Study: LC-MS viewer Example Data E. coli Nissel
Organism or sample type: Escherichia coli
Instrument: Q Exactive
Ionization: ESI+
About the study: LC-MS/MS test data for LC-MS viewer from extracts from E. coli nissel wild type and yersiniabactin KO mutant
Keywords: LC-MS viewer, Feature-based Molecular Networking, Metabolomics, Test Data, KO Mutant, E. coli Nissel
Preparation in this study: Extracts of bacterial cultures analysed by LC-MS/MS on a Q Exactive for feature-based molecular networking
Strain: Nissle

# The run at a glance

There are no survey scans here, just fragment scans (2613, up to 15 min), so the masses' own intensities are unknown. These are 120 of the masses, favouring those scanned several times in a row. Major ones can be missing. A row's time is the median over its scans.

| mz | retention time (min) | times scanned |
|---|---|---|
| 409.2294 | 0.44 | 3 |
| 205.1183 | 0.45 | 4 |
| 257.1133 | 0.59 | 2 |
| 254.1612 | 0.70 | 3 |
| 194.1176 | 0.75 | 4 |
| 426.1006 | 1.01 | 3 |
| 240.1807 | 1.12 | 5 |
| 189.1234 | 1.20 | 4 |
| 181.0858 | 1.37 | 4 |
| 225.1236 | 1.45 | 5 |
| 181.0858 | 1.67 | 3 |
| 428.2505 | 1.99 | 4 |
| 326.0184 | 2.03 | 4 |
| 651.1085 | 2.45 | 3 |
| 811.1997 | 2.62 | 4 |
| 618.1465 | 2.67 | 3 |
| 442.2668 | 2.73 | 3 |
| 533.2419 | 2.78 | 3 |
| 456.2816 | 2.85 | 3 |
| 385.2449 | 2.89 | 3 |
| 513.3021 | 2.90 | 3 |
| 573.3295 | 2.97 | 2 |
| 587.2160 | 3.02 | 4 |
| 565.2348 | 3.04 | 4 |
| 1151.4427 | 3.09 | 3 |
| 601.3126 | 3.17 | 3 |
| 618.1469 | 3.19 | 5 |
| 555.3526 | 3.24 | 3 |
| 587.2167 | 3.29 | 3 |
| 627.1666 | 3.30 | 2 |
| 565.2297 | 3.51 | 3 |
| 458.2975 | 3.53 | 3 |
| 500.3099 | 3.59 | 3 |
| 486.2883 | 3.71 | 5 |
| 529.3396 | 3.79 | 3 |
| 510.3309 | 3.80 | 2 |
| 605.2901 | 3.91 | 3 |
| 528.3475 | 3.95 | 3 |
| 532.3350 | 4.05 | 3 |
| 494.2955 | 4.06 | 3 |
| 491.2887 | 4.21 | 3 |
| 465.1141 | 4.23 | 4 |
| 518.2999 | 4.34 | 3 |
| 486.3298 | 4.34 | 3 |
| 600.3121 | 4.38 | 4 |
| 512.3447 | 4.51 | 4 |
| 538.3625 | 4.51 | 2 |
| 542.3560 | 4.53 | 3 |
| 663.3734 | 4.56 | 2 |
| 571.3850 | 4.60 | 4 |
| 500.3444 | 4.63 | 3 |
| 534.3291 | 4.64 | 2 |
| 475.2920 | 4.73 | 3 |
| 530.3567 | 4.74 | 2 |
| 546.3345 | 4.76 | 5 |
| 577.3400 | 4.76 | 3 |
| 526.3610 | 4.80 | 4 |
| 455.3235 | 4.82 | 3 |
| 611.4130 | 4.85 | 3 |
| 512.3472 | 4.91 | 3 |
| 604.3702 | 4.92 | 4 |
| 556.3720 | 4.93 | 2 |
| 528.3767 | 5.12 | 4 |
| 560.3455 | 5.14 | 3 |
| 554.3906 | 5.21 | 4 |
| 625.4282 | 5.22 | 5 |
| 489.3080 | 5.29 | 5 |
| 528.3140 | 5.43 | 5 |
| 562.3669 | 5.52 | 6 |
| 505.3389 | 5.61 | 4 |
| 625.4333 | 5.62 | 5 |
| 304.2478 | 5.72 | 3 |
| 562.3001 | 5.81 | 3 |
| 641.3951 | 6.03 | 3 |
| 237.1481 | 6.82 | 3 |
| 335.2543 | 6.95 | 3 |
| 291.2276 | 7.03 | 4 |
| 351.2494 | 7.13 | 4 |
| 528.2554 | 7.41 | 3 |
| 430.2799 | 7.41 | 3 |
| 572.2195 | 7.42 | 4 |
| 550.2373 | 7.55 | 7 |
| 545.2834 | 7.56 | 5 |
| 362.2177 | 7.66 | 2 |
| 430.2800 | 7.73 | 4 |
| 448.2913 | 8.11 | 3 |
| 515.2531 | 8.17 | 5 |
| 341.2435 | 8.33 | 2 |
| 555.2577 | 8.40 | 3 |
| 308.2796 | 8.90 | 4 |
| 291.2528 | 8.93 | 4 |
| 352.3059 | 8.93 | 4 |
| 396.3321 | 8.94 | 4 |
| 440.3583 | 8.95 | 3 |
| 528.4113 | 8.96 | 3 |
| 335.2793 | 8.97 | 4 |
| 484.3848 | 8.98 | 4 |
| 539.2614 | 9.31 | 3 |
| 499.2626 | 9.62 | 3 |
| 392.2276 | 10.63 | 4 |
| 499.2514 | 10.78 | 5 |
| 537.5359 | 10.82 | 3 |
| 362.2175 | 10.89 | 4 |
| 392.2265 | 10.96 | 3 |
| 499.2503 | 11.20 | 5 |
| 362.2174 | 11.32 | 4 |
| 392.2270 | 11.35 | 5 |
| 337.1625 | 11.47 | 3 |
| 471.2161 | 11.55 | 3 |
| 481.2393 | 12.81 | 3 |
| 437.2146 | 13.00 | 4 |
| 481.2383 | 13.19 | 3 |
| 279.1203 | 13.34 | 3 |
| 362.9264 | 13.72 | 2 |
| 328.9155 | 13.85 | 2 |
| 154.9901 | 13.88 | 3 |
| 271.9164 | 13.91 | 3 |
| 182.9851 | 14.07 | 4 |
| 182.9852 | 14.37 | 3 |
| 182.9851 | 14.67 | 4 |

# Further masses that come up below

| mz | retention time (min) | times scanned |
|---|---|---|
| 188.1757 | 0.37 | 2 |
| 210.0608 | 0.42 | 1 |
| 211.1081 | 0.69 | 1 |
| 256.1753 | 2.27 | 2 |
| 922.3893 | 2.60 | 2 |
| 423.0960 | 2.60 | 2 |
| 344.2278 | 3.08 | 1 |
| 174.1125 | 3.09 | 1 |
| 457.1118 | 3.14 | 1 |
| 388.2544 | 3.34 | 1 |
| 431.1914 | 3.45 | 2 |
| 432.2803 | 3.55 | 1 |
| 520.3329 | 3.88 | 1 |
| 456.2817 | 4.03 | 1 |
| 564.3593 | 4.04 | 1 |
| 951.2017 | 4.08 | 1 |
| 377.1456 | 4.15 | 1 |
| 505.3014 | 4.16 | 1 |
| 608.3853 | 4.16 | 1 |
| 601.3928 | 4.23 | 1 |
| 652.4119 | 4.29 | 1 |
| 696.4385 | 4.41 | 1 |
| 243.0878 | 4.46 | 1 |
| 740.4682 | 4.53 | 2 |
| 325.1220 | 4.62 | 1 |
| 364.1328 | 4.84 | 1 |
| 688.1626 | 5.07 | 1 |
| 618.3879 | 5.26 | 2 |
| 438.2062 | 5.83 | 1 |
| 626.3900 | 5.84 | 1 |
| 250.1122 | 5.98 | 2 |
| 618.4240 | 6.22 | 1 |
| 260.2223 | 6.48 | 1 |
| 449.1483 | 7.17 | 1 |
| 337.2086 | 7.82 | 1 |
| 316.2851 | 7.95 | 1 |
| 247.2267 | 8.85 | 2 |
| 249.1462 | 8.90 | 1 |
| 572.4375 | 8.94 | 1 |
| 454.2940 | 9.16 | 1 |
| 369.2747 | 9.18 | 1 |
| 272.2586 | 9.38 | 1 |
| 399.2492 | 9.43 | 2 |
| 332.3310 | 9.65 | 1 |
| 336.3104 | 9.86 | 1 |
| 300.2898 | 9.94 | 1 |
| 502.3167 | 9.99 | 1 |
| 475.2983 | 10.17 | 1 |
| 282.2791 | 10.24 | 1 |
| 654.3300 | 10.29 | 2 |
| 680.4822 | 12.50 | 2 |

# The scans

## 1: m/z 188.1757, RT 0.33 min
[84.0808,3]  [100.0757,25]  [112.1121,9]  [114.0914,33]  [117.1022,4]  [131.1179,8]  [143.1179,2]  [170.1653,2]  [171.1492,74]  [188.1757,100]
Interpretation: [M+H]+ of N8-Acetylspermidine (C9H21N3O); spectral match. CC(O)=NCCCCNCCCN. (Organic acids and derivatives > Carboximidic acids and derivatives).
Peak assignments:
- 100.0757 = C5H10NO+ from *CCCN=C(C)O
- 112.1121 = C7H14N+ loss of C2H8N2O
- 114.0914 = C6H12NO+ from *CCCCN=C(C)O
- 117.1022 = C5H13N2O+ loss of C4H9N
- 131.1179 = C6H15N2O+ from *NCCCCN=C(C)O
- 143.1179 = C7H15N2O+ loss of C2H7N
- 170.1653 = C9H20N3+ loss of H2O
- 171.1492 = C9H19N2O+ loss of NH3
- 188.1757 = precursor

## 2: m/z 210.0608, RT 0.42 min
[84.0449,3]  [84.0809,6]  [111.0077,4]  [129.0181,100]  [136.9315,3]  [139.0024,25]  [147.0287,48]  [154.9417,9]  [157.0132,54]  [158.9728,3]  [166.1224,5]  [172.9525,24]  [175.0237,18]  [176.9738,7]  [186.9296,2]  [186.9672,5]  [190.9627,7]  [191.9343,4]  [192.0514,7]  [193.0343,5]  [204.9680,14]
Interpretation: [M+NH4]+ of C6H8O7, probably Citric acid, O=C(O)CC(O)(CC(=O)O)C(=O)O. Likely class: Carboxylic acids and derivatives.
Possible structures for C6H8O7 [M+NH4]+ (probability):
- Citric acid, O=C(O)CC(O)(CC(=O)O)C(=O)O (90%)
- other (10%)
Peak assignments:
- 111.0077 = C5H3O3+
- 129.0181 = C5H5O4+
- 147.0287 = C5H7O5+ loss of CH5NO2
- 157.0132 = C6H5O5+ loss of 2 H2O + NH3
- 175.0237 = C6H7O6+ loss of H2O + NH3
- 193.0343 = C6H9O7+ loss of NH3

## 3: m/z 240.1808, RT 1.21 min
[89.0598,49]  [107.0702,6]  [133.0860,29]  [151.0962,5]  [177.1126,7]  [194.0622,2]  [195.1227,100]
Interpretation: [M+NH4]+ of C10H22O5, probably 3,6,9,12-Tetraoxatetradecan-1-ol, CCOCCOCCOCCOCCO. Likely class: Organooxygen compounds.
Possible structures for C10H22O5 [M+NH4]+ (probability):
- 3,6,9,12-Tetraoxatetradecan-1-ol, CCOCCOCCOCCOCCO (73%)
- other (27%)
Peak assignments:
- 89.0598 = C4H9O2+
- 107.0702 = C4H11O3+ from *OCCOCCO
- 151.0962 = C6H15O4+ from *OCCOCCOCCO
- 177.1126 = C8H17O4+
- 195.1227 = C8H19O5+ loss of C2H7N

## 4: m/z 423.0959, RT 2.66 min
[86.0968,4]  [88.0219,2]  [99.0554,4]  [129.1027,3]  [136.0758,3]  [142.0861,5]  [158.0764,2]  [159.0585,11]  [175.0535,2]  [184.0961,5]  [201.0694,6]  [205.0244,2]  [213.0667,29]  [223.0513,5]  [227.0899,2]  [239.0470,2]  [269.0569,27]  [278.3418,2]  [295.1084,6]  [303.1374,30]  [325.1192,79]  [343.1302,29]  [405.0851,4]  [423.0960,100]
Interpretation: [M+Na]+ of C13H25N2O8PS, probably S-acetylphosphopantotheine, CC(=O)SCCNC(=O)CCNC(=O)C(O)C(C)(C)COP(=O)(O)O. Likely class: Carboxylic acids and derivatives.
Possible structures for C13H25N2O8PS [M+Na]+ (probability):
- S-acetylphosphopantotheine, CC(=O)SCCNC(=O)CCNC(=O)C(O)C(C)(C)COP(=O)(O)O (74%)
- other (26%)
Peak assignments:
- 86.0968 = C5H12N+
- 99.0554 = C4H7N2O+
- 142.0861 = C7H12NO2+
- 159.0585 = C6H11N2OS+
- 184.0961 = C9H14NO3+
- 201.0694 = C8H13N2O2S+
- 295.1084 = C12H20N2NaO3S+
- 325.1192 = C13H22N2NaO4S+ loss of H3PO4
- 343.1302 = C13H24N2NaO5S+ loss of HPO3
- 405.0851 = C13H23N2NaO7PS+ loss of H2O
- 423.0960 = precursor

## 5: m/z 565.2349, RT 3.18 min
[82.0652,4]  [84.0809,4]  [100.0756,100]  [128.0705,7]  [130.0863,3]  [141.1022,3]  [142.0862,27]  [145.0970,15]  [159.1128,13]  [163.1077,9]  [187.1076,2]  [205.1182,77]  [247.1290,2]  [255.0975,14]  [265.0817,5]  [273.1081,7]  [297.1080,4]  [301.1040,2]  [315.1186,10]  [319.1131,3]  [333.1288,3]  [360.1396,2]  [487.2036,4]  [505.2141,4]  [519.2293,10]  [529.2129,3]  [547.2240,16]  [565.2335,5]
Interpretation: C22H36N4O13, seen as [M+H]+. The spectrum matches Aerobactin, CC(=O)N(O)CCCCC(NC(=O)CC(O)(CC(=O)NC(CCCCN(O)C(C)=O)C(=O)O)C(=O)O)C(=O)O (MSI level 2). Class: Organic acids and derivatives / Carboxylic acids and derivatives.
Peak assignments:
- 82.0652 = C5H8N+
- 84.0809 = C5H10N+
- 100.0756 = C5H10NO+
- 128.0705 = C6H10NO2+
- 130.0863 = C6H12NO2+ from *CCCCN(O)C(C)=O
- 141.1022 = C7H13N2O+
- 142.0862 = C7H12NO2+
- 145.0970 = C6H13N2O2+
- 159.1128 = C7H15N2O2+
- 163.1077 = C6H15N2O3+
- 187.1076 = C8H15N2O3+
- 205.1182 = C8H17N2O4+ from *NC(CCCCN(O)C(C)=O)C(=O)O
- 247.1290 = C10H19N2O5+ from *CC(=O)NC(CCCCN(O)C(C)=O)C(=O)O
- 255.0975 = C11H15N2O5+
- 265.0817 = C12H13N2O5+
- 273.1081 = C11H17N2O6+
- 297.1080 = C13H17N2O6+
- 301.1040 = C12H17N2O7+
- 315.1186 = C13H19N2O7+
- 319.1131 = C12H19N2O8+ from *C(O)(CC(=O)NC(CCCCN(O)C(C)=O)C(=O)O)C(=O)O
- 333.1288 = C13H21N2O8+ from *CC(O)(CC(=O)NC(CCCCN(O)C(C)=O)C(=O)O)C(=O)O
- 360.1396 = C14H22N3O8+
- 487.2036 = C20H31N4O10+ loss of C2H6O3
- 505.2141 = C20H33N4O11+ loss of C2H4O2
- 519.2293 = C21H35N4O11+ loss of CH2O2
- 529.2129 = C22H33N4O11+ loss of 2 H2O
- 547.2240 = C22H35N4O12+ loss of H2O
- 565.2335 = precursor

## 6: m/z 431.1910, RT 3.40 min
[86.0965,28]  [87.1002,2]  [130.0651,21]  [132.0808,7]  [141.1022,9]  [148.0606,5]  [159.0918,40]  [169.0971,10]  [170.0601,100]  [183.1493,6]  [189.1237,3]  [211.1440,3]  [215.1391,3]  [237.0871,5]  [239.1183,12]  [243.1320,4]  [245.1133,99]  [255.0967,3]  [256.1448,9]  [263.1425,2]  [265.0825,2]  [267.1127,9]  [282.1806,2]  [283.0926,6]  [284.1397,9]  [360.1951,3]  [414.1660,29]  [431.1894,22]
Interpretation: Tentatively NC(Cc1c[nH]c2ccccc12)C(=O)N1CCCC1C(=O)NC(CCC(=O)O)C(=O)O or a related isomer (C21H26N4O6, [M+H]+).
Peak assignments:
- 86.0965 = C5H12N+
- 130.0651 = C9H8N+
- 132.0808 = C9H10N+
- 141.1022 = C7H13N2O+
- 148.0606 = C5H10NO4+
- 159.0918 = C10H11N2+
- 169.0971 = C8H13N2O2+
- 170.0601 = C11H8NO+
- 183.1493 = C10H19N2O+
- 237.0871 = C11H13N2O4+
- 239.1183 = C15H15N2O+
- 245.1133 = C10H17N2O5+
- 256.1448 = C15H18N3O+
- 267.1127 = C16H15N2O2+
- 283.0926 = C12H15N2O6+
- 284.1397 = C16H18N3O2+
- 414.1660 = C21H24N3O6+ loss of NH3
- 431.1894 = precursor

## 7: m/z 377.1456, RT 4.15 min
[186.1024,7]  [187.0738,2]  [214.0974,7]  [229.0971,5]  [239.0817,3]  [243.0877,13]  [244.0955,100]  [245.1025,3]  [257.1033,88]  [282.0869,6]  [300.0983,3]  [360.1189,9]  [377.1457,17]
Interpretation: [M+H]+ of C17H20N4O6, probably Riboflavin, Cc1cc2nc3c(=O)[nH]c(=O)nc-3n(CC(O)C(O)C(O)CO)c2cc1C. Likely class: Pteridines and derivatives.
Possible structures for C17H20N4O6 [M+H]+ (probability):
- Riboflavin, Cc1cc2nc3c(=O)[nH]c(=O)nc-3n(CC(O)C(O)C(O)CO)c2cc1C (80%)
- other (20%)
Peak assignments:
- 186.1024 = C11H12N3+
- 214.0974 = C12H12N3O+
- 229.0971 = C13H13N2O2+
- 243.0877 = C12H11N4O2+ from *n1c2nc(=O)[nH]c(=O)c-2nc2cc(C)c(C)cc21
- 244.0955 = C12H12N4O2+•
- 257.1033 = C13H13N4O2+ from *Cn1c2nc(=O)[nH]c(=O)c-2nc2cc(C)c(C)cc21
- 282.0869 = C15H12N3O3+
- 360.1189 = C17H18N3O6+ loss of NH3
- 377.1457 = precursor

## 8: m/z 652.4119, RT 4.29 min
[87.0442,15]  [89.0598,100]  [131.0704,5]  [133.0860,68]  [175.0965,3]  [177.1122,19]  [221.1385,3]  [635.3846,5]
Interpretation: Tentative: HO-PEG14-OH (C28H58O15, [M+NH4]+), OCCOCCOCCOCCOCCOCCOCCOCCOCCOCCOCCOCCOCCOCCO, or a close isomer.
Peak assignments:
- 87.0442 = C4H7O2+
- 89.0598 = C4H9O2+
- 131.0704 = C6H11O3+
- 133.0860 = C6H13O3+
- 175.0965 = C8H15O4+
- 177.1122 = C8H17O4+
- 221.1385 = C10H21O5+

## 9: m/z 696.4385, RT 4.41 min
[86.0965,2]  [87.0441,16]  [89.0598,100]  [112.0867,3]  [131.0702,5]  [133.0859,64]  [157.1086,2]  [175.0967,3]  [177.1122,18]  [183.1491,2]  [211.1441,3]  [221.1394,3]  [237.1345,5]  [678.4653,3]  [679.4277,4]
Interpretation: [M+NH4]+ of C30H62O16, probably HO-PEG15-OH, OCCOCCOCCOCCOCCOCCOCCOCCOCCOCCOCCOCCOCCOCCOCCO. Likely class: Organooxygen compounds.
Possible structures for C30H62O16 [M+NH4]+ (probability):
- HO-PEG15-OH, OCCOCCOCCOCCOCCOCCOCCOCCOCCOCCOCCOCCOCCOCCOCCO (88%)
- other (12%)
Peak assignments:
- 87.0441 = C4H7O2+
- 89.0598 = C4H9O2+ from *CCOCCO
- 131.0702 = C6H11O3+
- 133.0859 = C6H13O3+ from *CCOCCOCCO
- 177.1122 = C8H17O4+ from *CCOCCOCCOCCO

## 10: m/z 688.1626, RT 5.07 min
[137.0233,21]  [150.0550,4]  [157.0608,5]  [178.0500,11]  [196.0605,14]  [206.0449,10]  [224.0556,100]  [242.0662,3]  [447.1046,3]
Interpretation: [M+H]+ of C30H29N3O16, probably apo-Enterobactin, O=C(NC(COC(=O)C(COC(=O)C(CO)NC(=O)c1cccc(O)c1O)NC(=O)c1cccc(O)c1O)C(=O)O)c1cccc(O)c1O. Likely class: Peptidomimetics.
Possible structures for C30H29N3O16 [M+H]+ (probability):
- apo-Enterobactin, O=C(NC(COC(=O)C(COC(=O)C(CO)NC(=O)c1cccc(O)c1O)NC(=O)c1cccc(O)c1O)C(=O)O)c1cccc(O)c1O (72%)
- O=C(NC(CO)C(=O)N(C(=O)c1cccc(O)c1O)C(CO)C(=O)N(C(=O)c1cccc(O)c1O)C(CO)C(=O)O)c1cccc(O)c1O (6%)
- O=C(NC(CO)C(=O)OCC(NC(=O)c1cccc(O)c1O)C(=O)OC(=O)C(CO)NC(=O)c1cccc(O)c1O)c1cccc(O)c1O (5%)
- other (17%)
Peak assignments:
- 137.0233 = C7H5O3+ from *C(=O)c1cccc(O)c1O
- 157.0608 = C6H9N2O3+
- 178.0500 = C9H8NO3+
- 196.0605 = C9H10NO4+ from *C(CO)NC(=O)c1cccc(O)c1O
- 206.0449 = C10H8NO4+
- 224.0556 = C10H10NO5+

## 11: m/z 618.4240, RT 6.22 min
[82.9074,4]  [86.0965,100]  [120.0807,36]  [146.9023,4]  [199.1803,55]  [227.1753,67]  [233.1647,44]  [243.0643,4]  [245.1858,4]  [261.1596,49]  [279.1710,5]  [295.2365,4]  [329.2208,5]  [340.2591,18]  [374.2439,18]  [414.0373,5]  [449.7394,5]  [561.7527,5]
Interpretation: Tentatively CC(C)CC(N)C(=O)NC(Cc1ccccc1)C(=O)NC(CC(C)C)C(=O)NC(CC(C)C)C(=O)NC(CC(C)C)C(=O)O or a related isomer (C33H55N5O6, [M+H]+).
Peak assignments:
- 86.0965 = C5H12N+
- 120.0807 = C8H10N+
- 199.1803 = C11H23N2O+
- 227.1753 = C12H23N2O2+
- 233.1647 = C14H21N2O+
- 245.1858 = C12H25N2O3+
- 261.1596 = C15H21N2O2+
- 279.1710 = C15H23N2O3+
- 340.2591 = C18H34N3O3+
- 374.2439 = C21H32N3O3+

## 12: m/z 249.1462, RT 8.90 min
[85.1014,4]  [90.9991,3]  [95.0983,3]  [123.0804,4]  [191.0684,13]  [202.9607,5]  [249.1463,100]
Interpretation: Tentatively Methyl dihydrojasmonate, CCCCCC1C(=O)CCC1CC(=O)OC (C13H22O3, [M+Na]+).
Possible structures for C13H22O3 [M+Na]+ (probability):
- Methyl dihydrojasmonate, CCCCCC1C(=O)CCC1CC(=O)OC (53%)
- other (47%)
Peak assignments:
- 85.1014 = C6H13+
- 123.0804 = C8H11O+
- 191.0684 = C9H12NaO3+ loss of C4H10
- 249.1463 = precursor

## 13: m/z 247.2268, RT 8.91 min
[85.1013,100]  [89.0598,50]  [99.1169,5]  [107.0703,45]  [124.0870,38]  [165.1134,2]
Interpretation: Tentatively 2-(2-decoxyethoxy)ethanol, CCCCCCCCCCOCCOCCO or a related isomer (C14H30O3, [M+H]+). Likely class: Organooxygen compounds.
Peak assignments:
- 85.1013 = C6H13+
- 99.1169 = C7H15+
- 107.0703 = C4H11O3+

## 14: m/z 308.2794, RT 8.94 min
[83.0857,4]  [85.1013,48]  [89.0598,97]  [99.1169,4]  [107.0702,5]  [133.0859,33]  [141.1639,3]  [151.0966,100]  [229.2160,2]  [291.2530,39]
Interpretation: Tentatively 2-[2-(2-decoxyethoxy)ethoxy]ethanol, CCCCCCCCCCOCCOCCOCCO or a related isomer (C16H34O4, [M+NH4]+). Likely class: Organooxygen compounds.
Peak assignments:
- 83.0857 = C6H11+
- 85.1013 = C6H13+
- 99.1169 = C7H15+
- 107.0702 = C4H11O3+
- 151.0966 = C6H15O4+
- 291.2530 = C16H35O4+ loss of NH3

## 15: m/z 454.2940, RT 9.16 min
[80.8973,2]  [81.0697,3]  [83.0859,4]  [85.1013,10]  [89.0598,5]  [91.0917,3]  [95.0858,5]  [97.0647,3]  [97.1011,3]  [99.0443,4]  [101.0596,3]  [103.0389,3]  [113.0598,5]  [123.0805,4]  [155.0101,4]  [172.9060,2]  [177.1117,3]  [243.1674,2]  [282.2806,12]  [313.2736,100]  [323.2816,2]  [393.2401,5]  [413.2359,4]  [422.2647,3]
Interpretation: lysophosphatidylethanolamine; LPE 16:0; C21H44NO7P; [M+H]+.
Peak assignments:
- 85.1013 = C6H13+
- 89.0598 = C4H9O2+
- 95.0858 = C7H11+
- 99.0443 = C5H7O2+
- 113.0598 = C6H9O2+
- 155.0101 = C3H8O5P+
- 313.2736 = C19H37O3+
- 393.2401 = C19H38O6P+ loss of C2H7NO

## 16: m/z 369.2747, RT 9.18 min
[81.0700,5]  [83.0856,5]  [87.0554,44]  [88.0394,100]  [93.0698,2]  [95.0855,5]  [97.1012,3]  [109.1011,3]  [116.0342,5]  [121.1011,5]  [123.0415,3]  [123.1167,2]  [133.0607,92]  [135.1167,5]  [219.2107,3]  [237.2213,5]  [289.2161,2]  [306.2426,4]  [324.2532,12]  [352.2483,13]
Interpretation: C20H36N2O4, seen as [M+H]+: FA 16:1 amide of asparagine. Double-bond position and branching are not determined. (N-acyl amide).
Peak assignments:
- 81.0700 = C6H9+
- 83.0856 = C6H11+
- 87.0554 = C3H7N2O+
- 88.0394 = C3H6NO2+
- 93.0698 = C7H9+
- 95.0855 = C7H11+
- 97.1012 = C7H13+
- 109.1011 = C8H13+
- 116.0342 = C4H6NO3+
- 121.1011 = C9H13+
- 123.1167 = C9H15+
- 133.0607 = C4H9N2O3+
- 135.1167 = C10H15+
- 219.2107 = C16H27+
- 237.2213 = C16H29O+
- 289.2161 = C19H29O2+
- 306.2426 = C19H32NO2+ loss of CH5NO2
- 324.2532 = C19H34NO3+ loss of CH3NO
- 352.2483 = C20H34NO4+ loss of NH3

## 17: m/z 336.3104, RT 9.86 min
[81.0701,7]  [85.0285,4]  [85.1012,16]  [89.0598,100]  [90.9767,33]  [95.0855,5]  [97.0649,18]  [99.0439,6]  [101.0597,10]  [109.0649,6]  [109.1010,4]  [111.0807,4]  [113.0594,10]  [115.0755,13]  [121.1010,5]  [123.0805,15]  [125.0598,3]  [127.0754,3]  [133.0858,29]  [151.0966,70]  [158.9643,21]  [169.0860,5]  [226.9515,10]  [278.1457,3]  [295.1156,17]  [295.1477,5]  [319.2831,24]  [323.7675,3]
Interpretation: Tentatively Triethylene Glycol Monododecyl Ether, CCCCCCCCCCCCOCCOCCOCCO or a related isomer (C18H38O4, [M+NH4]+). Likely class: Organooxygen compounds.
Peak assignments:
- 81.0701 = C6H9+
- 85.1012 = C6H13+
- 95.0855 = C7H11+
- 97.0649 = C6H9O+
- 99.0439 = C5H7O2+
- 101.0597 = C5H9O2+
- 109.0649 = C7H9O+
- 113.0594 = C6H9O2+
- 115.0755 = C6H11O2+
- 121.1010 = C9H13+
- 123.0805 = C8H11O+
- 151.0966 = C6H15O4+

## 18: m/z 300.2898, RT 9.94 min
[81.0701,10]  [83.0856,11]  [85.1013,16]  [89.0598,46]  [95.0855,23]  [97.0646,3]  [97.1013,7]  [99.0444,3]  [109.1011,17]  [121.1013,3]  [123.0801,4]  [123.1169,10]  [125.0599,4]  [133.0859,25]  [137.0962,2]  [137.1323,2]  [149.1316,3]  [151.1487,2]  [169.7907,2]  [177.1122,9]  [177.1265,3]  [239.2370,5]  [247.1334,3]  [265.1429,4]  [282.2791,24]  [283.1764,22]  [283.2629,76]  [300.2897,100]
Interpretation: Tentatively Palmitoylethanolamide, CCCCCCCCCCCCCCCC(=O)NCCO or a related isomer (C18H37NO2, [M+H]+).
Possible structures for C18H37NO2 [M+H]+ (probability):
- Palmitoylethanolamide, CCCCCCCCCCCCCCCC(=O)NCCO (30%)
- 2-aminoethyl hexadecanoate, CCCCCCCCCCCCCCCC(=O)OCCN (3%)
- N-(3-hydroxypropyl)pentadecanamide, CCCCCCCCCCCCCCC(=O)NCCCO (3%)
- other (64%)
Peak assignments:
- 81.0701 = C6H9+
- 83.0856 = C6H11+
- 85.1013 = C6H13+
- 95.0855 = C7H11+
- 97.1013 = C7H13+
- 109.1011 = C8H13+
- 121.1013 = C9H13+
- 123.0801 = C8H11O+
- 123.1169 = C9H15+
- 239.2370 = C16H31O+ loss of C2H7NO
- 282.2791 = C18H36NO+ loss of H2O
- 283.2629 = C18H35O2+ loss of NH3
- 300.2897 = precursor

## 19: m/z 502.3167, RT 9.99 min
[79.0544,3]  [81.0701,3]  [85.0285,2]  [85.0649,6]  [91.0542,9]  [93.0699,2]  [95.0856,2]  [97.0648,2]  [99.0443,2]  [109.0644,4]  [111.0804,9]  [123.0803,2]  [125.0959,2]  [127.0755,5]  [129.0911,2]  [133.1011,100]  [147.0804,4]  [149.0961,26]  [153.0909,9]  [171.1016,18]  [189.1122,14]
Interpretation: Level 3: C29H40O6 | [M+NH4]+ | CCCc1ccc(C2OC(C(O)CO)C3OC(c4ccc(CCC)cc4)OC(CCC)C3O2)cc1 or isomer. Compound class: Benzene and substituted derivatives.
Peak assignments:
- 79.0544 = C6H7+
- 85.0649 = C5H9O+
- 91.0542 = C7H7+
- 109.0644 = C7H9O+
- 133.1011 = C10H13+
- 147.0804 = C10H11O+
- 149.0961 = C10H13O+
- 153.0909 = C9H13O2+
- 171.1016 = C9H15O3+
- 189.1122 = C9H17O4+

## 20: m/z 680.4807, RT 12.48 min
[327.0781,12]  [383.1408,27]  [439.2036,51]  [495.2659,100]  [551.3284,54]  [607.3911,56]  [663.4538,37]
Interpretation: [M+NH4]+ of C42H63O4P, probably Tris(2,4-di-tert-butylphenyl)phosphate, CC(C)(C)c1ccc(OP(=O)(Oc2ccc(C(C)(C)C)cc2C(C)(C)C)Oc2ccc(C(C)(C)C)cc2C(C)(C)C)c(C(C)(C)C)c1. Likely class: Organic phosphoric acids and derivatives.
Possible structures for C42H63O4P [M+NH4]+ (probability):
- Tris(2,4-di-tert-butylphenyl)phosphate, CC(C)(C)c1ccc(OP(=O)(Oc2ccc(C(C)(C)C)cc2C(C)(C)C)Oc2ccc(C(C)(C)C)cc2C(C)(C)C)c(C(C)(C)C)c1 (84%)
- other (16%)
Peak assignments:
- 327.0781 = C18H16O4P+
- 383.1408 = C22H24O4P+
- 439.2036 = C26H32O4P+
- 495.2659 = C30H40O4P+
- 551.3284 = C34H48O4P+
- 607.3911 = C38H56O4P+ loss of C4H11N
- 663.4538 = C42H64O4P+ loss of NH3

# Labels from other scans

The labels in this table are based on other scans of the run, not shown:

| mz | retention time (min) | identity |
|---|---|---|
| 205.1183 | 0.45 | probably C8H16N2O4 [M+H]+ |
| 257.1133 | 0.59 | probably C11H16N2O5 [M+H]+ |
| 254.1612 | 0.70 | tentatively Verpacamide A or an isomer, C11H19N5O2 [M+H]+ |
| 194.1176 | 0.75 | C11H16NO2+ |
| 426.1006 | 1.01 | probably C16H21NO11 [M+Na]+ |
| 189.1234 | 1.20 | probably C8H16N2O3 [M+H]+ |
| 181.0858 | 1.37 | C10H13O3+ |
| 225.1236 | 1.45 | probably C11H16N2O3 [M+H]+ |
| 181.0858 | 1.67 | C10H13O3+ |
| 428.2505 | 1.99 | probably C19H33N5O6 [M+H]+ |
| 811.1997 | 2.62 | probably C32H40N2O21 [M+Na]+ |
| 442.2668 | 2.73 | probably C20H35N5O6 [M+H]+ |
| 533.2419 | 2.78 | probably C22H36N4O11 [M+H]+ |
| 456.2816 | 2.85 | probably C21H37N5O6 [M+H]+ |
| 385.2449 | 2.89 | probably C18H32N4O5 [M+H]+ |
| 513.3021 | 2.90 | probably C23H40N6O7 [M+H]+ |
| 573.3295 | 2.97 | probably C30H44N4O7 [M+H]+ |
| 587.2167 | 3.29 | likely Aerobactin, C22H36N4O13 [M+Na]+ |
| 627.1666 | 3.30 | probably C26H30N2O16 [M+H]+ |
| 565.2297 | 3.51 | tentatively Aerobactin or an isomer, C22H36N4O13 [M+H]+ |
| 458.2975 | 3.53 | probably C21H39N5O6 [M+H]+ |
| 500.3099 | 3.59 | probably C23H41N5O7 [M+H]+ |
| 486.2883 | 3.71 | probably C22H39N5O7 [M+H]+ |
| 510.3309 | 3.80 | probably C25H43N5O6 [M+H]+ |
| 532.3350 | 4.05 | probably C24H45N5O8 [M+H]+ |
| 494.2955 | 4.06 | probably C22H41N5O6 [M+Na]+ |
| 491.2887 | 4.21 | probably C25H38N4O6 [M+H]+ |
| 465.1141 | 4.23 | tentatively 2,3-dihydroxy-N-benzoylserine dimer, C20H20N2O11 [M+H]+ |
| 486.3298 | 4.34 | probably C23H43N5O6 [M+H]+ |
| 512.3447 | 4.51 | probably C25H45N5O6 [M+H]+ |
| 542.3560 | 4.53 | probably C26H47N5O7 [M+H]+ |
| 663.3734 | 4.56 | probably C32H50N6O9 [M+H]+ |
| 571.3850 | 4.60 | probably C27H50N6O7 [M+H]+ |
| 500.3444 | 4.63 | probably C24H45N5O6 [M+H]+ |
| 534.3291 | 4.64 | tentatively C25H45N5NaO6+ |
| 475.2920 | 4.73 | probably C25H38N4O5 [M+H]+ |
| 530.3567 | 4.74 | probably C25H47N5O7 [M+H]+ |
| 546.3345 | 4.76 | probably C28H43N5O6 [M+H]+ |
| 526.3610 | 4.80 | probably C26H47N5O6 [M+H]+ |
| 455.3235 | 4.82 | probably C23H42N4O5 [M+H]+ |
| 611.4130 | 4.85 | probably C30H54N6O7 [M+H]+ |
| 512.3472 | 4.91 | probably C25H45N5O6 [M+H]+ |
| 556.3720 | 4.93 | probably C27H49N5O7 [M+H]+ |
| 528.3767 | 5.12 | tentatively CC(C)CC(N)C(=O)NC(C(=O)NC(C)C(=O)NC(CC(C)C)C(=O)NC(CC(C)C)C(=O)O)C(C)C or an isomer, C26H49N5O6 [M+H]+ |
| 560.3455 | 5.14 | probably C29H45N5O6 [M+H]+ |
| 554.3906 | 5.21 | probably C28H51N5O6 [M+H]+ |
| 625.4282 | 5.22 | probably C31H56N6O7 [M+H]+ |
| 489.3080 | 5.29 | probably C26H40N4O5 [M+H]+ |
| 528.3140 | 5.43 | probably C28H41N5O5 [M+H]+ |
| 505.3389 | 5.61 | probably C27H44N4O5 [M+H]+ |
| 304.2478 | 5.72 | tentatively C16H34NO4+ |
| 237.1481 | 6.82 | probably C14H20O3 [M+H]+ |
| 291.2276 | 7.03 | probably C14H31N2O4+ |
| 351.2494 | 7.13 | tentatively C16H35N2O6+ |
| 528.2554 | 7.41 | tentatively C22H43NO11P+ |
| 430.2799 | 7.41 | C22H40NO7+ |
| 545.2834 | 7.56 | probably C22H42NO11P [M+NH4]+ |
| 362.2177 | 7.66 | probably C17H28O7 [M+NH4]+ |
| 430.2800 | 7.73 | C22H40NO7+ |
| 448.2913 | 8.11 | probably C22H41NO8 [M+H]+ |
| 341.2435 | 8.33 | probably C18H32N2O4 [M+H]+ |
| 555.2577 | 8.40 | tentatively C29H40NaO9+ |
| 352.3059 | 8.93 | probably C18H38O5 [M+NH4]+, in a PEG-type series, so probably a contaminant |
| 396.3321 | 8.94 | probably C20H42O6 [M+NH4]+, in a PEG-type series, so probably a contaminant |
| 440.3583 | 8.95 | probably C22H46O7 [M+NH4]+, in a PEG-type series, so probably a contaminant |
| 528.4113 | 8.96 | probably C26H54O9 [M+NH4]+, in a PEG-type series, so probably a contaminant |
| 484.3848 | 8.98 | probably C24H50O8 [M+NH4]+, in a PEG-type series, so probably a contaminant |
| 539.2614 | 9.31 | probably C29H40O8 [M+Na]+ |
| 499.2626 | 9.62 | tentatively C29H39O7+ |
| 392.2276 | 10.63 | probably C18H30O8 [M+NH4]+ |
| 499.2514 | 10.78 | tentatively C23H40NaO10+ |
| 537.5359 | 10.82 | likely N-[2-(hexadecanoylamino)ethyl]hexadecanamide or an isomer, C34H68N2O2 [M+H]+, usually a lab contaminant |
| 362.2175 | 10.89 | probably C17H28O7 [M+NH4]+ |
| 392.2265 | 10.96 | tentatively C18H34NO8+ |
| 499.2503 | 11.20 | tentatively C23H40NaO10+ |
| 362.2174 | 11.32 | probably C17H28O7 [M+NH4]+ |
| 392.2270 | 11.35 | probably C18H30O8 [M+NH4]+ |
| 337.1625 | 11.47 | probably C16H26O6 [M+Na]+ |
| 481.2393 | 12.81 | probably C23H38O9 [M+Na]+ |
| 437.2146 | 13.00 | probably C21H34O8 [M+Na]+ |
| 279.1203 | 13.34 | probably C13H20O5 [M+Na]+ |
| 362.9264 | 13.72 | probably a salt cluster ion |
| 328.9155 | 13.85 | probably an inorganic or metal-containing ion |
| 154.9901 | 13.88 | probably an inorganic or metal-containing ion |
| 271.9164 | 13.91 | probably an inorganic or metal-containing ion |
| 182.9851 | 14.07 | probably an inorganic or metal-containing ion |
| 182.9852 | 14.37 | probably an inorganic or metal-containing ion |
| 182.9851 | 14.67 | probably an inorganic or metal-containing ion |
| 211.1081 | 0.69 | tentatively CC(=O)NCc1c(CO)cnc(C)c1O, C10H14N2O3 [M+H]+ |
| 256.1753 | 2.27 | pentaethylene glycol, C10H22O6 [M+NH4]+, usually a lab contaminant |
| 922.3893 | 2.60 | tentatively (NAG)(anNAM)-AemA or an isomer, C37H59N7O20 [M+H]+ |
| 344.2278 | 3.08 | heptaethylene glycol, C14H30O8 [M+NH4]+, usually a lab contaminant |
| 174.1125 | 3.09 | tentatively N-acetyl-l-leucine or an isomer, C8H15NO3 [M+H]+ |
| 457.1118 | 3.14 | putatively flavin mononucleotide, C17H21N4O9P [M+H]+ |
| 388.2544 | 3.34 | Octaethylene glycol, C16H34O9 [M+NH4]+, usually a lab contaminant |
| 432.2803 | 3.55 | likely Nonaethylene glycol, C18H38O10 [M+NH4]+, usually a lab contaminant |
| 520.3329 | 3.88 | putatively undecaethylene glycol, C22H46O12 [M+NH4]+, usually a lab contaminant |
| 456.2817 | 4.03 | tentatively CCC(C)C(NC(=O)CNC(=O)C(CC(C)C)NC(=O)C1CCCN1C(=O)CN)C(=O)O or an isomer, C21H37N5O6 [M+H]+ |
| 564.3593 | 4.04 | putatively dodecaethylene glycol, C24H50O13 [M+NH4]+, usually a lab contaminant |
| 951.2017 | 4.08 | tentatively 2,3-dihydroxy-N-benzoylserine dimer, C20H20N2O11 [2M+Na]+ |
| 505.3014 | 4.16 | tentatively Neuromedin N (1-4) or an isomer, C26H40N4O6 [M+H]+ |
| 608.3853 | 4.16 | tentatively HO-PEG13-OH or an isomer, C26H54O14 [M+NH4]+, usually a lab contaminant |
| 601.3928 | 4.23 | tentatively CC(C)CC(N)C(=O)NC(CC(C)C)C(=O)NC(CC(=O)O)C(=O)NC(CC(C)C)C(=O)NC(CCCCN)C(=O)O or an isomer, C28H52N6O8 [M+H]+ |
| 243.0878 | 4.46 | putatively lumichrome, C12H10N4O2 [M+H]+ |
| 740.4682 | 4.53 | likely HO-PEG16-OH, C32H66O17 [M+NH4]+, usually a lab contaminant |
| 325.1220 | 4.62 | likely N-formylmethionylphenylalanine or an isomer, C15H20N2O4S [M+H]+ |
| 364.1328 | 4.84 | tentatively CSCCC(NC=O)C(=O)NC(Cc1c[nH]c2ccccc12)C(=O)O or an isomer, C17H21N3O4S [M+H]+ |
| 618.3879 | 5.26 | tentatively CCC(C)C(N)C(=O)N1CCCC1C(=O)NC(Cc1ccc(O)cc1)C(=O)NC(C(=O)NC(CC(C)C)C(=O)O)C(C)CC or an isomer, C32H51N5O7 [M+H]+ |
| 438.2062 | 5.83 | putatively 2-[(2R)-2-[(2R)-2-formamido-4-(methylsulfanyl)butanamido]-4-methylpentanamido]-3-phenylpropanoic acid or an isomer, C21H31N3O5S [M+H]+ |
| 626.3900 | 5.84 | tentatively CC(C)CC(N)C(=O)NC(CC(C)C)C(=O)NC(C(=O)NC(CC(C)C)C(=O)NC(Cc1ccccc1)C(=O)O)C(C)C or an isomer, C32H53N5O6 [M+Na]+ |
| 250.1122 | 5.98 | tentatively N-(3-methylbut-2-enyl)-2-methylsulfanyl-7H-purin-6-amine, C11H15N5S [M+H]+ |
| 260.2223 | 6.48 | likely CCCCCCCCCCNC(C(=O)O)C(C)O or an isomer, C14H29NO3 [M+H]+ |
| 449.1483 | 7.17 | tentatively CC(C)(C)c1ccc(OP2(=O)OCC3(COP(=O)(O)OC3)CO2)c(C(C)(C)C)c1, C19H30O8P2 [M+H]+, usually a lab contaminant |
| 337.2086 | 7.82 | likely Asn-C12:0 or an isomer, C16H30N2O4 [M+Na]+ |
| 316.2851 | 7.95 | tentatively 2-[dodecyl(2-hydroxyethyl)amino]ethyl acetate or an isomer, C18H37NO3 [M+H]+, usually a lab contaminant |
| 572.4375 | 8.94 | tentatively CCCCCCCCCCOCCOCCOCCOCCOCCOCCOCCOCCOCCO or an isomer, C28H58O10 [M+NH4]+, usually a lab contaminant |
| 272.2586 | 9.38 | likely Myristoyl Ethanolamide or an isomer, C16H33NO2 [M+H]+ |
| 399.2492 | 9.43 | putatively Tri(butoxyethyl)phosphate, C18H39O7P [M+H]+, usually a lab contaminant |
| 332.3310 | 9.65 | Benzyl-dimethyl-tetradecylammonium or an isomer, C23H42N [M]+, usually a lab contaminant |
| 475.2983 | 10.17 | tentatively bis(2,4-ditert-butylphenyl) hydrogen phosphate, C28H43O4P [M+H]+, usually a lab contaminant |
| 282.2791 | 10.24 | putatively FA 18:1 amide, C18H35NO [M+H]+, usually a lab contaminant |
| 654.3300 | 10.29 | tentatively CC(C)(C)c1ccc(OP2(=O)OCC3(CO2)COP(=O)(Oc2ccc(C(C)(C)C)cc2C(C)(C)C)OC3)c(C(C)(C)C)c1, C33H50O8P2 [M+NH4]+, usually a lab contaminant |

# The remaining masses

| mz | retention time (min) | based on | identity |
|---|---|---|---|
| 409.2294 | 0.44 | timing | probably [2M+H]+ of the molecule that gives 205.1183 (C8H16N2O4) |
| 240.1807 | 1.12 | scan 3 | likely 3,6,9,12-Tetraoxatetradecan-1-ol, C10H22O5 [M+NH4]+, usually a lab contaminant |
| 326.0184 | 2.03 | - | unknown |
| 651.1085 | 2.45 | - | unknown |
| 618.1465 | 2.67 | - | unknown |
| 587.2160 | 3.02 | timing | probably [M+Na]+ of the molecule that gives 565.2348 (putatively Aerobactin) |
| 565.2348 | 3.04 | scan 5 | putatively Aerobactin, C22H36N4O13 [M+H]+ |
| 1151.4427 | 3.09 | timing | probably [2M+Na]+ of the molecule that gives 565.2348 (putatively Aerobactin) |
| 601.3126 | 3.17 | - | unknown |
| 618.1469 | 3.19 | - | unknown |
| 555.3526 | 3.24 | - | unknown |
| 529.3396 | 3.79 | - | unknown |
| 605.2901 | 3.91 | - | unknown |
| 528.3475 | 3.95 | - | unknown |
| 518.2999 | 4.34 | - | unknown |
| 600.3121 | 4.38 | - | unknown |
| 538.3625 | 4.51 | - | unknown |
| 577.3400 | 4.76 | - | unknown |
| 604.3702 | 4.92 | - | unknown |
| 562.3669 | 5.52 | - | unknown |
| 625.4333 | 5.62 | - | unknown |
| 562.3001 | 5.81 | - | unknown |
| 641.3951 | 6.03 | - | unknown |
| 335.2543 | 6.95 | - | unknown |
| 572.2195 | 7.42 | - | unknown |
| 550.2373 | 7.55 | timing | probably [M+Na]+ of the molecule that gives 545.2834 (C22H42NO11P) |
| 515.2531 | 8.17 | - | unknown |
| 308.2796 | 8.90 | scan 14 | tentatively 2-[2-(2-decoxyethoxy)ethoxy]ethanol or an isomer, C16H34O4 [M+NH4]+, usually a lab contaminant |
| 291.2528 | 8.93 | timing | probably [M+H]+ of the molecule that gives 308.2796 (tentatively 2-[2-(2-decoxyethoxy)ethoxy]ethanol or an isomer), usually a lab contaminant |
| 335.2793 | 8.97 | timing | probably [M+H]+ of the molecule that gives 352.3059 (C18H38O5), in a PEG-type series, so probably a contaminant |
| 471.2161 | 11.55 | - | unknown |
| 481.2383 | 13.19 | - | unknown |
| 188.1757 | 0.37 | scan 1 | putatively N8-Acetylspermidine, C9H21N3O [M+H]+ |
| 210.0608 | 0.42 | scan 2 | likely Citric acid, C6H8O7 [M+NH4]+ |
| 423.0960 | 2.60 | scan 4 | likely S-acetylphosphopantotheine, C13H25N2O8PS [M+Na]+ |
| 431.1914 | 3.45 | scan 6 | tentatively NC(Cc1c[nH]c2ccccc12)C(=O)N1CCCC1C(=O)NC(CCC(=O)O)C(=O)O or an isomer, C21H26N4O6 [M+H]+ |
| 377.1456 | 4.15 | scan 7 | likely Riboflavin, C17H20N4O6 [M+H]+ |
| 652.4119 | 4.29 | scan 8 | tentatively HO-PEG14-OH or an isomer, C28H58O15 [M+NH4]+, usually a lab contaminant |
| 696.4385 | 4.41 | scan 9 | likely HO-PEG15-OH, C30H62O16 [M+NH4]+, usually a lab contaminant |
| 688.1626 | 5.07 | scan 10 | likely apo-Enterobactin, C30H29N3O16 [M+H]+ |
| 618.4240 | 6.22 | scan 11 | tentatively CC(C)CC(N)C(=O)NC(Cc1ccccc1)C(=O)NC(CC(C)C)C(=O)NC(CC(C)C)C(=O)NC(CC(C)C)C(=O)O or an isomer, C33H55N5O6 [M+H]+ |
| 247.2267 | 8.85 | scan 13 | tentatively 2-(2-decoxyethoxy)ethanol or an isomer, C14H30O3 [M+H]+, usually a lab contaminant |
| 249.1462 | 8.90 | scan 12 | tentatively Methyl dihydrojasmonate, C13H22O3 [M+Na]+ |
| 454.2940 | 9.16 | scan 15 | LPE 16:0, C21H44NO7P [M+H]+ |
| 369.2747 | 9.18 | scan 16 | putatively FA 16:1 amide of asparagine, C20H36N2O4 [M+H]+ |
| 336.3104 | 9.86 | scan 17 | tentatively Triethylene Glycol Monododecyl Ether or an isomer, C18H38O4 [M+NH4]+, usually a lab contaminant |
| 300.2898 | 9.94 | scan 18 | tentatively Palmitoylethanolamide or an isomer, C18H37NO2 [M+H]+ |
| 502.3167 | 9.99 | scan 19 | tentatively CCCc1ccc(C2OC(C(O)CO)C3OC(c4ccc(CCC)cc4)OC(CCC)C3O2)cc1 or an isomer, C29H40O6 [M+NH4]+ |
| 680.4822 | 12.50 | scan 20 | likely Tris(2,4-di-tert-butylphenyl)phosphate, C42H63O4P [M+NH4]+, usually a lab contaminant |

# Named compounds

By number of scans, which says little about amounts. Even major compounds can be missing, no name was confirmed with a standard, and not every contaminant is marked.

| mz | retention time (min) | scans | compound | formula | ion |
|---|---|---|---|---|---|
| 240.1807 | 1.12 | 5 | likely 3,6,9,12-Tetraoxatetradecan-1-ol, usually a lab contaminant | C10H22O5 | [M+NH4]+ |
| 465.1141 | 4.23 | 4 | tentatively 2,3-dihydroxy-N-benzoylserine dimer | C20H20N2O11 | [M+H]+ |
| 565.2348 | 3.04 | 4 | putatively Aerobactin | C22H36N4O13 | [M+H]+ |
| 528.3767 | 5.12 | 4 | tentatively CC(C)CC(N)C(=O)NC(C(=O)NC(C)C(=O)NC(CC(C)C)C(=O)NC(CC(C)C)C(=O)O)C(C)C or an isomer | C26H49N5O6 | [M+H]+ |
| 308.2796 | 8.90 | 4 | tentatively 2-[2-(2-decoxyethoxy)ethoxy]ethanol or an isomer, usually a lab contaminant | C16H34O4 | [M+NH4]+ |
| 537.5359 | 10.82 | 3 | likely N-[2-(hexadecanoylamino)ethyl]hexadecanamide or an isomer, usually a lab contaminant | C34H68N2O2 | [M+H]+ |
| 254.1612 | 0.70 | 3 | tentatively Verpacamide A or an isomer | C11H19N5O2 | [M+H]+ |
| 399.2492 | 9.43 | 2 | putatively Tri(butoxyethyl)phosphate, usually a lab contaminant | C18H39O7P | [M+H]+ |
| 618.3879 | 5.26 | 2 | tentatively CCC(C)C(N)C(=O)N1CCCC1C(=O)NC(Cc1ccc(O)cc1)C(=O)NC(C(=O)NC(CC(C)C)C(=O)O)C(C)CC or an isomer | C32H51N5O7 | [M+H]+ |
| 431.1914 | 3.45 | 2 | tentatively NC(Cc1c[nH]c2ccccc12)C(=O)N1CCCC1C(=O)NC(CCC(=O)O)C(=O)O or an isomer | C21H26N4O6 | [M+H]+ |
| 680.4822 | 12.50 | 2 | likely Tris(2,4-di-tert-butylphenyl)phosphate, usually a lab contaminant | C42H63O4P | [M+NH4]+ |
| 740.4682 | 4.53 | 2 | likely HO-PEG16-OH, usually a lab contaminant | C32H66O17 | [M+NH4]+ |
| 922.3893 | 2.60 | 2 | tentatively (NAG)(anNAM)-AemA or an isomer | C37H59N7O20 | [M+H]+ |
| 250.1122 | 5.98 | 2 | tentatively N-(3-methylbut-2-enyl)-2-methylsulfanyl-7H-purin-6-amine | C11H15N5S | [M+H]+ |
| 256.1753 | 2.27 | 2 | pentaethylene glycol, usually a lab contaminant | C10H22O6 | [M+NH4]+ |
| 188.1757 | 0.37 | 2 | putatively N8-Acetylspermidine | C9H21N3O | [M+H]+ |
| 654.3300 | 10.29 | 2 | tentatively CC(C)(C)c1ccc(OP2(=O)OCC3(CO2)COP(=O)(Oc2ccc(C(C)(C)C)cc2C(C)(C)C)OC3)c(C(C)(C)C)c1, usually a lab contaminant | C33H50O8P2 | [M+NH4]+ |
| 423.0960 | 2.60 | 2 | likely S-acetylphosphopantotheine | C13H25N2O8PS | [M+Na]+ |
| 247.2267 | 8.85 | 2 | tentatively 2-(2-decoxyethoxy)ethanol or an isomer, usually a lab contaminant | C14H30O3 | [M+H]+ |
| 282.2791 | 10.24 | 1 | putatively FA 18:1 amide, usually a lab contaminant | C18H35NO | [M+H]+ |
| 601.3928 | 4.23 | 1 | tentatively CC(C)CC(N)C(=O)NC(CC(C)C)C(=O)NC(CC(=O)O)C(=O)NC(CC(C)C)C(=O)NC(CCCCN)C(=O)O or an isomer | C28H52N6O8 | [M+H]+ |
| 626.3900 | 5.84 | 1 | tentatively CC(C)CC(N)C(=O)NC(CC(C)C)C(=O)NC(C(=O)NC(CC(C)C)C(=O)NC(Cc1ccccc1)C(=O)O)C(C)C or an isomer | C32H53N5O6 | [M+Na]+ |
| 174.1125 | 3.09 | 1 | tentatively N-acetyl-l-leucine or an isomer | C8H15NO3 | [M+H]+ |
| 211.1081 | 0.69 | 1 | tentatively CC(=O)NCc1c(CO)cnc(C)c1O | C10H14N2O3 | [M+H]+ |
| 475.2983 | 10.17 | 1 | tentatively bis(2,4-ditert-butylphenyl) hydrogen phosphate, usually a lab contaminant | C28H43O4P | [M+H]+ |
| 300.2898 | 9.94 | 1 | tentatively Palmitoylethanolamide or an isomer | C18H37NO2 | [M+H]+ |
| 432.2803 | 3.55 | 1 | likely Nonaethylene glycol, usually a lab contaminant | C18H38O10 | [M+NH4]+ |
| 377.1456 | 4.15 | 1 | likely Riboflavin | C17H20N4O6 | [M+H]+ |
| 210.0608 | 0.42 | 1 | likely Citric acid | C6H8O7 | [M+NH4]+ |
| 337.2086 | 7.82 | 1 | likely Asn-C12:0 or an isomer | C16H30N2O4 | [M+Na]+ |
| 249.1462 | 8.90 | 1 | tentatively Methyl dihydrojasmonate | C13H22O3 | [M+Na]+ |
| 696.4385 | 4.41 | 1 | likely HO-PEG15-OH, usually a lab contaminant | C30H62O16 | [M+NH4]+ |
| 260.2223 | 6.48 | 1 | likely CCCCCCCCCCNC(C(=O)O)C(C)O or an isomer | C14H29NO3 | [M+H]+ |
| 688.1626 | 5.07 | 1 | likely apo-Enterobactin | C30H29N3O16 | [M+H]+ |
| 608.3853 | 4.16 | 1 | tentatively HO-PEG13-OH or an isomer, usually a lab contaminant | C26H54O14 | [M+NH4]+ |
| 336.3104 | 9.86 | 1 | tentatively Triethylene Glycol Monododecyl Ether or an isomer, usually a lab contaminant | C18H38O4 | [M+NH4]+ |
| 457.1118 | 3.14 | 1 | putatively flavin mononucleotide | C17H21N4O9P | [M+H]+ |
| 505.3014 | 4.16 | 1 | tentatively Neuromedin N (1-4) or an isomer | C26H40N4O6 | [M+H]+ |
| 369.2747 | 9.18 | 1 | putatively FA 16:1 amide of asparagine | C20H36N2O4 | [M+H]+ |
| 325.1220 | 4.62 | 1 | likely N-formylmethionylphenylalanine or an isomer | C15H20N2O4S | [M+H]+ |
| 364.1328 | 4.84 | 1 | tentatively CSCCC(NC=O)C(=O)NC(Cc1c[nH]c2ccccc12)C(=O)O or an isomer | C17H21N3O4S | [M+H]+ |
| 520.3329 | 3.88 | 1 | putatively undecaethylene glycol, usually a lab contaminant | C22H46O12 | [M+NH4]+ |
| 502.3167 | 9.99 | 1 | tentatively CCCc1ccc(C2OC(C(O)CO)C3OC(c4ccc(CCC)cc4)OC(CCC)C3O2)cc1 or an isomer | C29H40O6 | [M+NH4]+ |
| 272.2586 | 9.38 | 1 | likely Myristoyl Ethanolamide or an isomer | C16H33NO2 | [M+H]+ |
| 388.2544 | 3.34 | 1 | Octaethylene glycol, usually a lab contaminant | C16H34O9 | [M+NH4]+ |
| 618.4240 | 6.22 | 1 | tentatively CC(C)CC(N)C(=O)NC(Cc1ccccc1)C(=O)NC(CC(C)C)C(=O)NC(CC(C)C)C(=O)NC(CC(C)C)C(=O)O or an isomer | C33H55N5O6 | [M+H]+ |
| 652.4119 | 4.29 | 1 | tentatively HO-PEG14-OH or an isomer, usually a lab contaminant | C28H58O15 | [M+NH4]+ |
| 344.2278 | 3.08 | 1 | heptaethylene glycol, usually a lab contaminant | C14H30O8 | [M+NH4]+ |
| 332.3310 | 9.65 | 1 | Benzyl-dimethyl-tetradecylammonium or an isomer, usually a lab contaminant | C23H42N | [M]+ |
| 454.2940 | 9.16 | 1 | LPE 16:0 | C21H44NO7P | [M+H]+ |
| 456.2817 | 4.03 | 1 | tentatively CCC(C)C(NC(=O)CNC(=O)C(CC(C)C)NC(=O)C1CCCN1C(=O)CN)C(=O)O or an isomer | C21H37N5O6 | [M+H]+ |
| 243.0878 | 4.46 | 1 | putatively lumichrome | C12H10N4O2 | [M+H]+ |
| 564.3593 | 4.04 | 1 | putatively dodecaethylene glycol, usually a lab contaminant | C24H50O13 | [M+NH4]+ |
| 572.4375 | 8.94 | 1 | tentatively CCCCCCCCCCOCCOCCOCCOCCOCCOCCOCCOCCOCCO or an isomer, usually a lab contaminant | C28H58O10 | [M+NH4]+ |
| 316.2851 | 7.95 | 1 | tentatively 2-[dodecyl(2-hydroxyethyl)amino]ethyl acetate or an isomer, usually a lab contaminant | C18H37NO3 | [M+H]+ |
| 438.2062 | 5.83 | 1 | putatively 2-[(2R)-2-[(2R)-2-formamido-4-(methylsulfanyl)butanamido]-4-methylpentanamido]-3-phenylpropanoic acid or an isomer | C21H31N3O5S | [M+H]+ |
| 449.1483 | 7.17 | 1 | tentatively CC(C)(C)c1ccc(OP2(=O)OCC3(COP(=O)(O)OC3)CO2)c(C(C)(C)C)c1, usually a lab contaminant | C19H30O8P2 | [M+H]+ |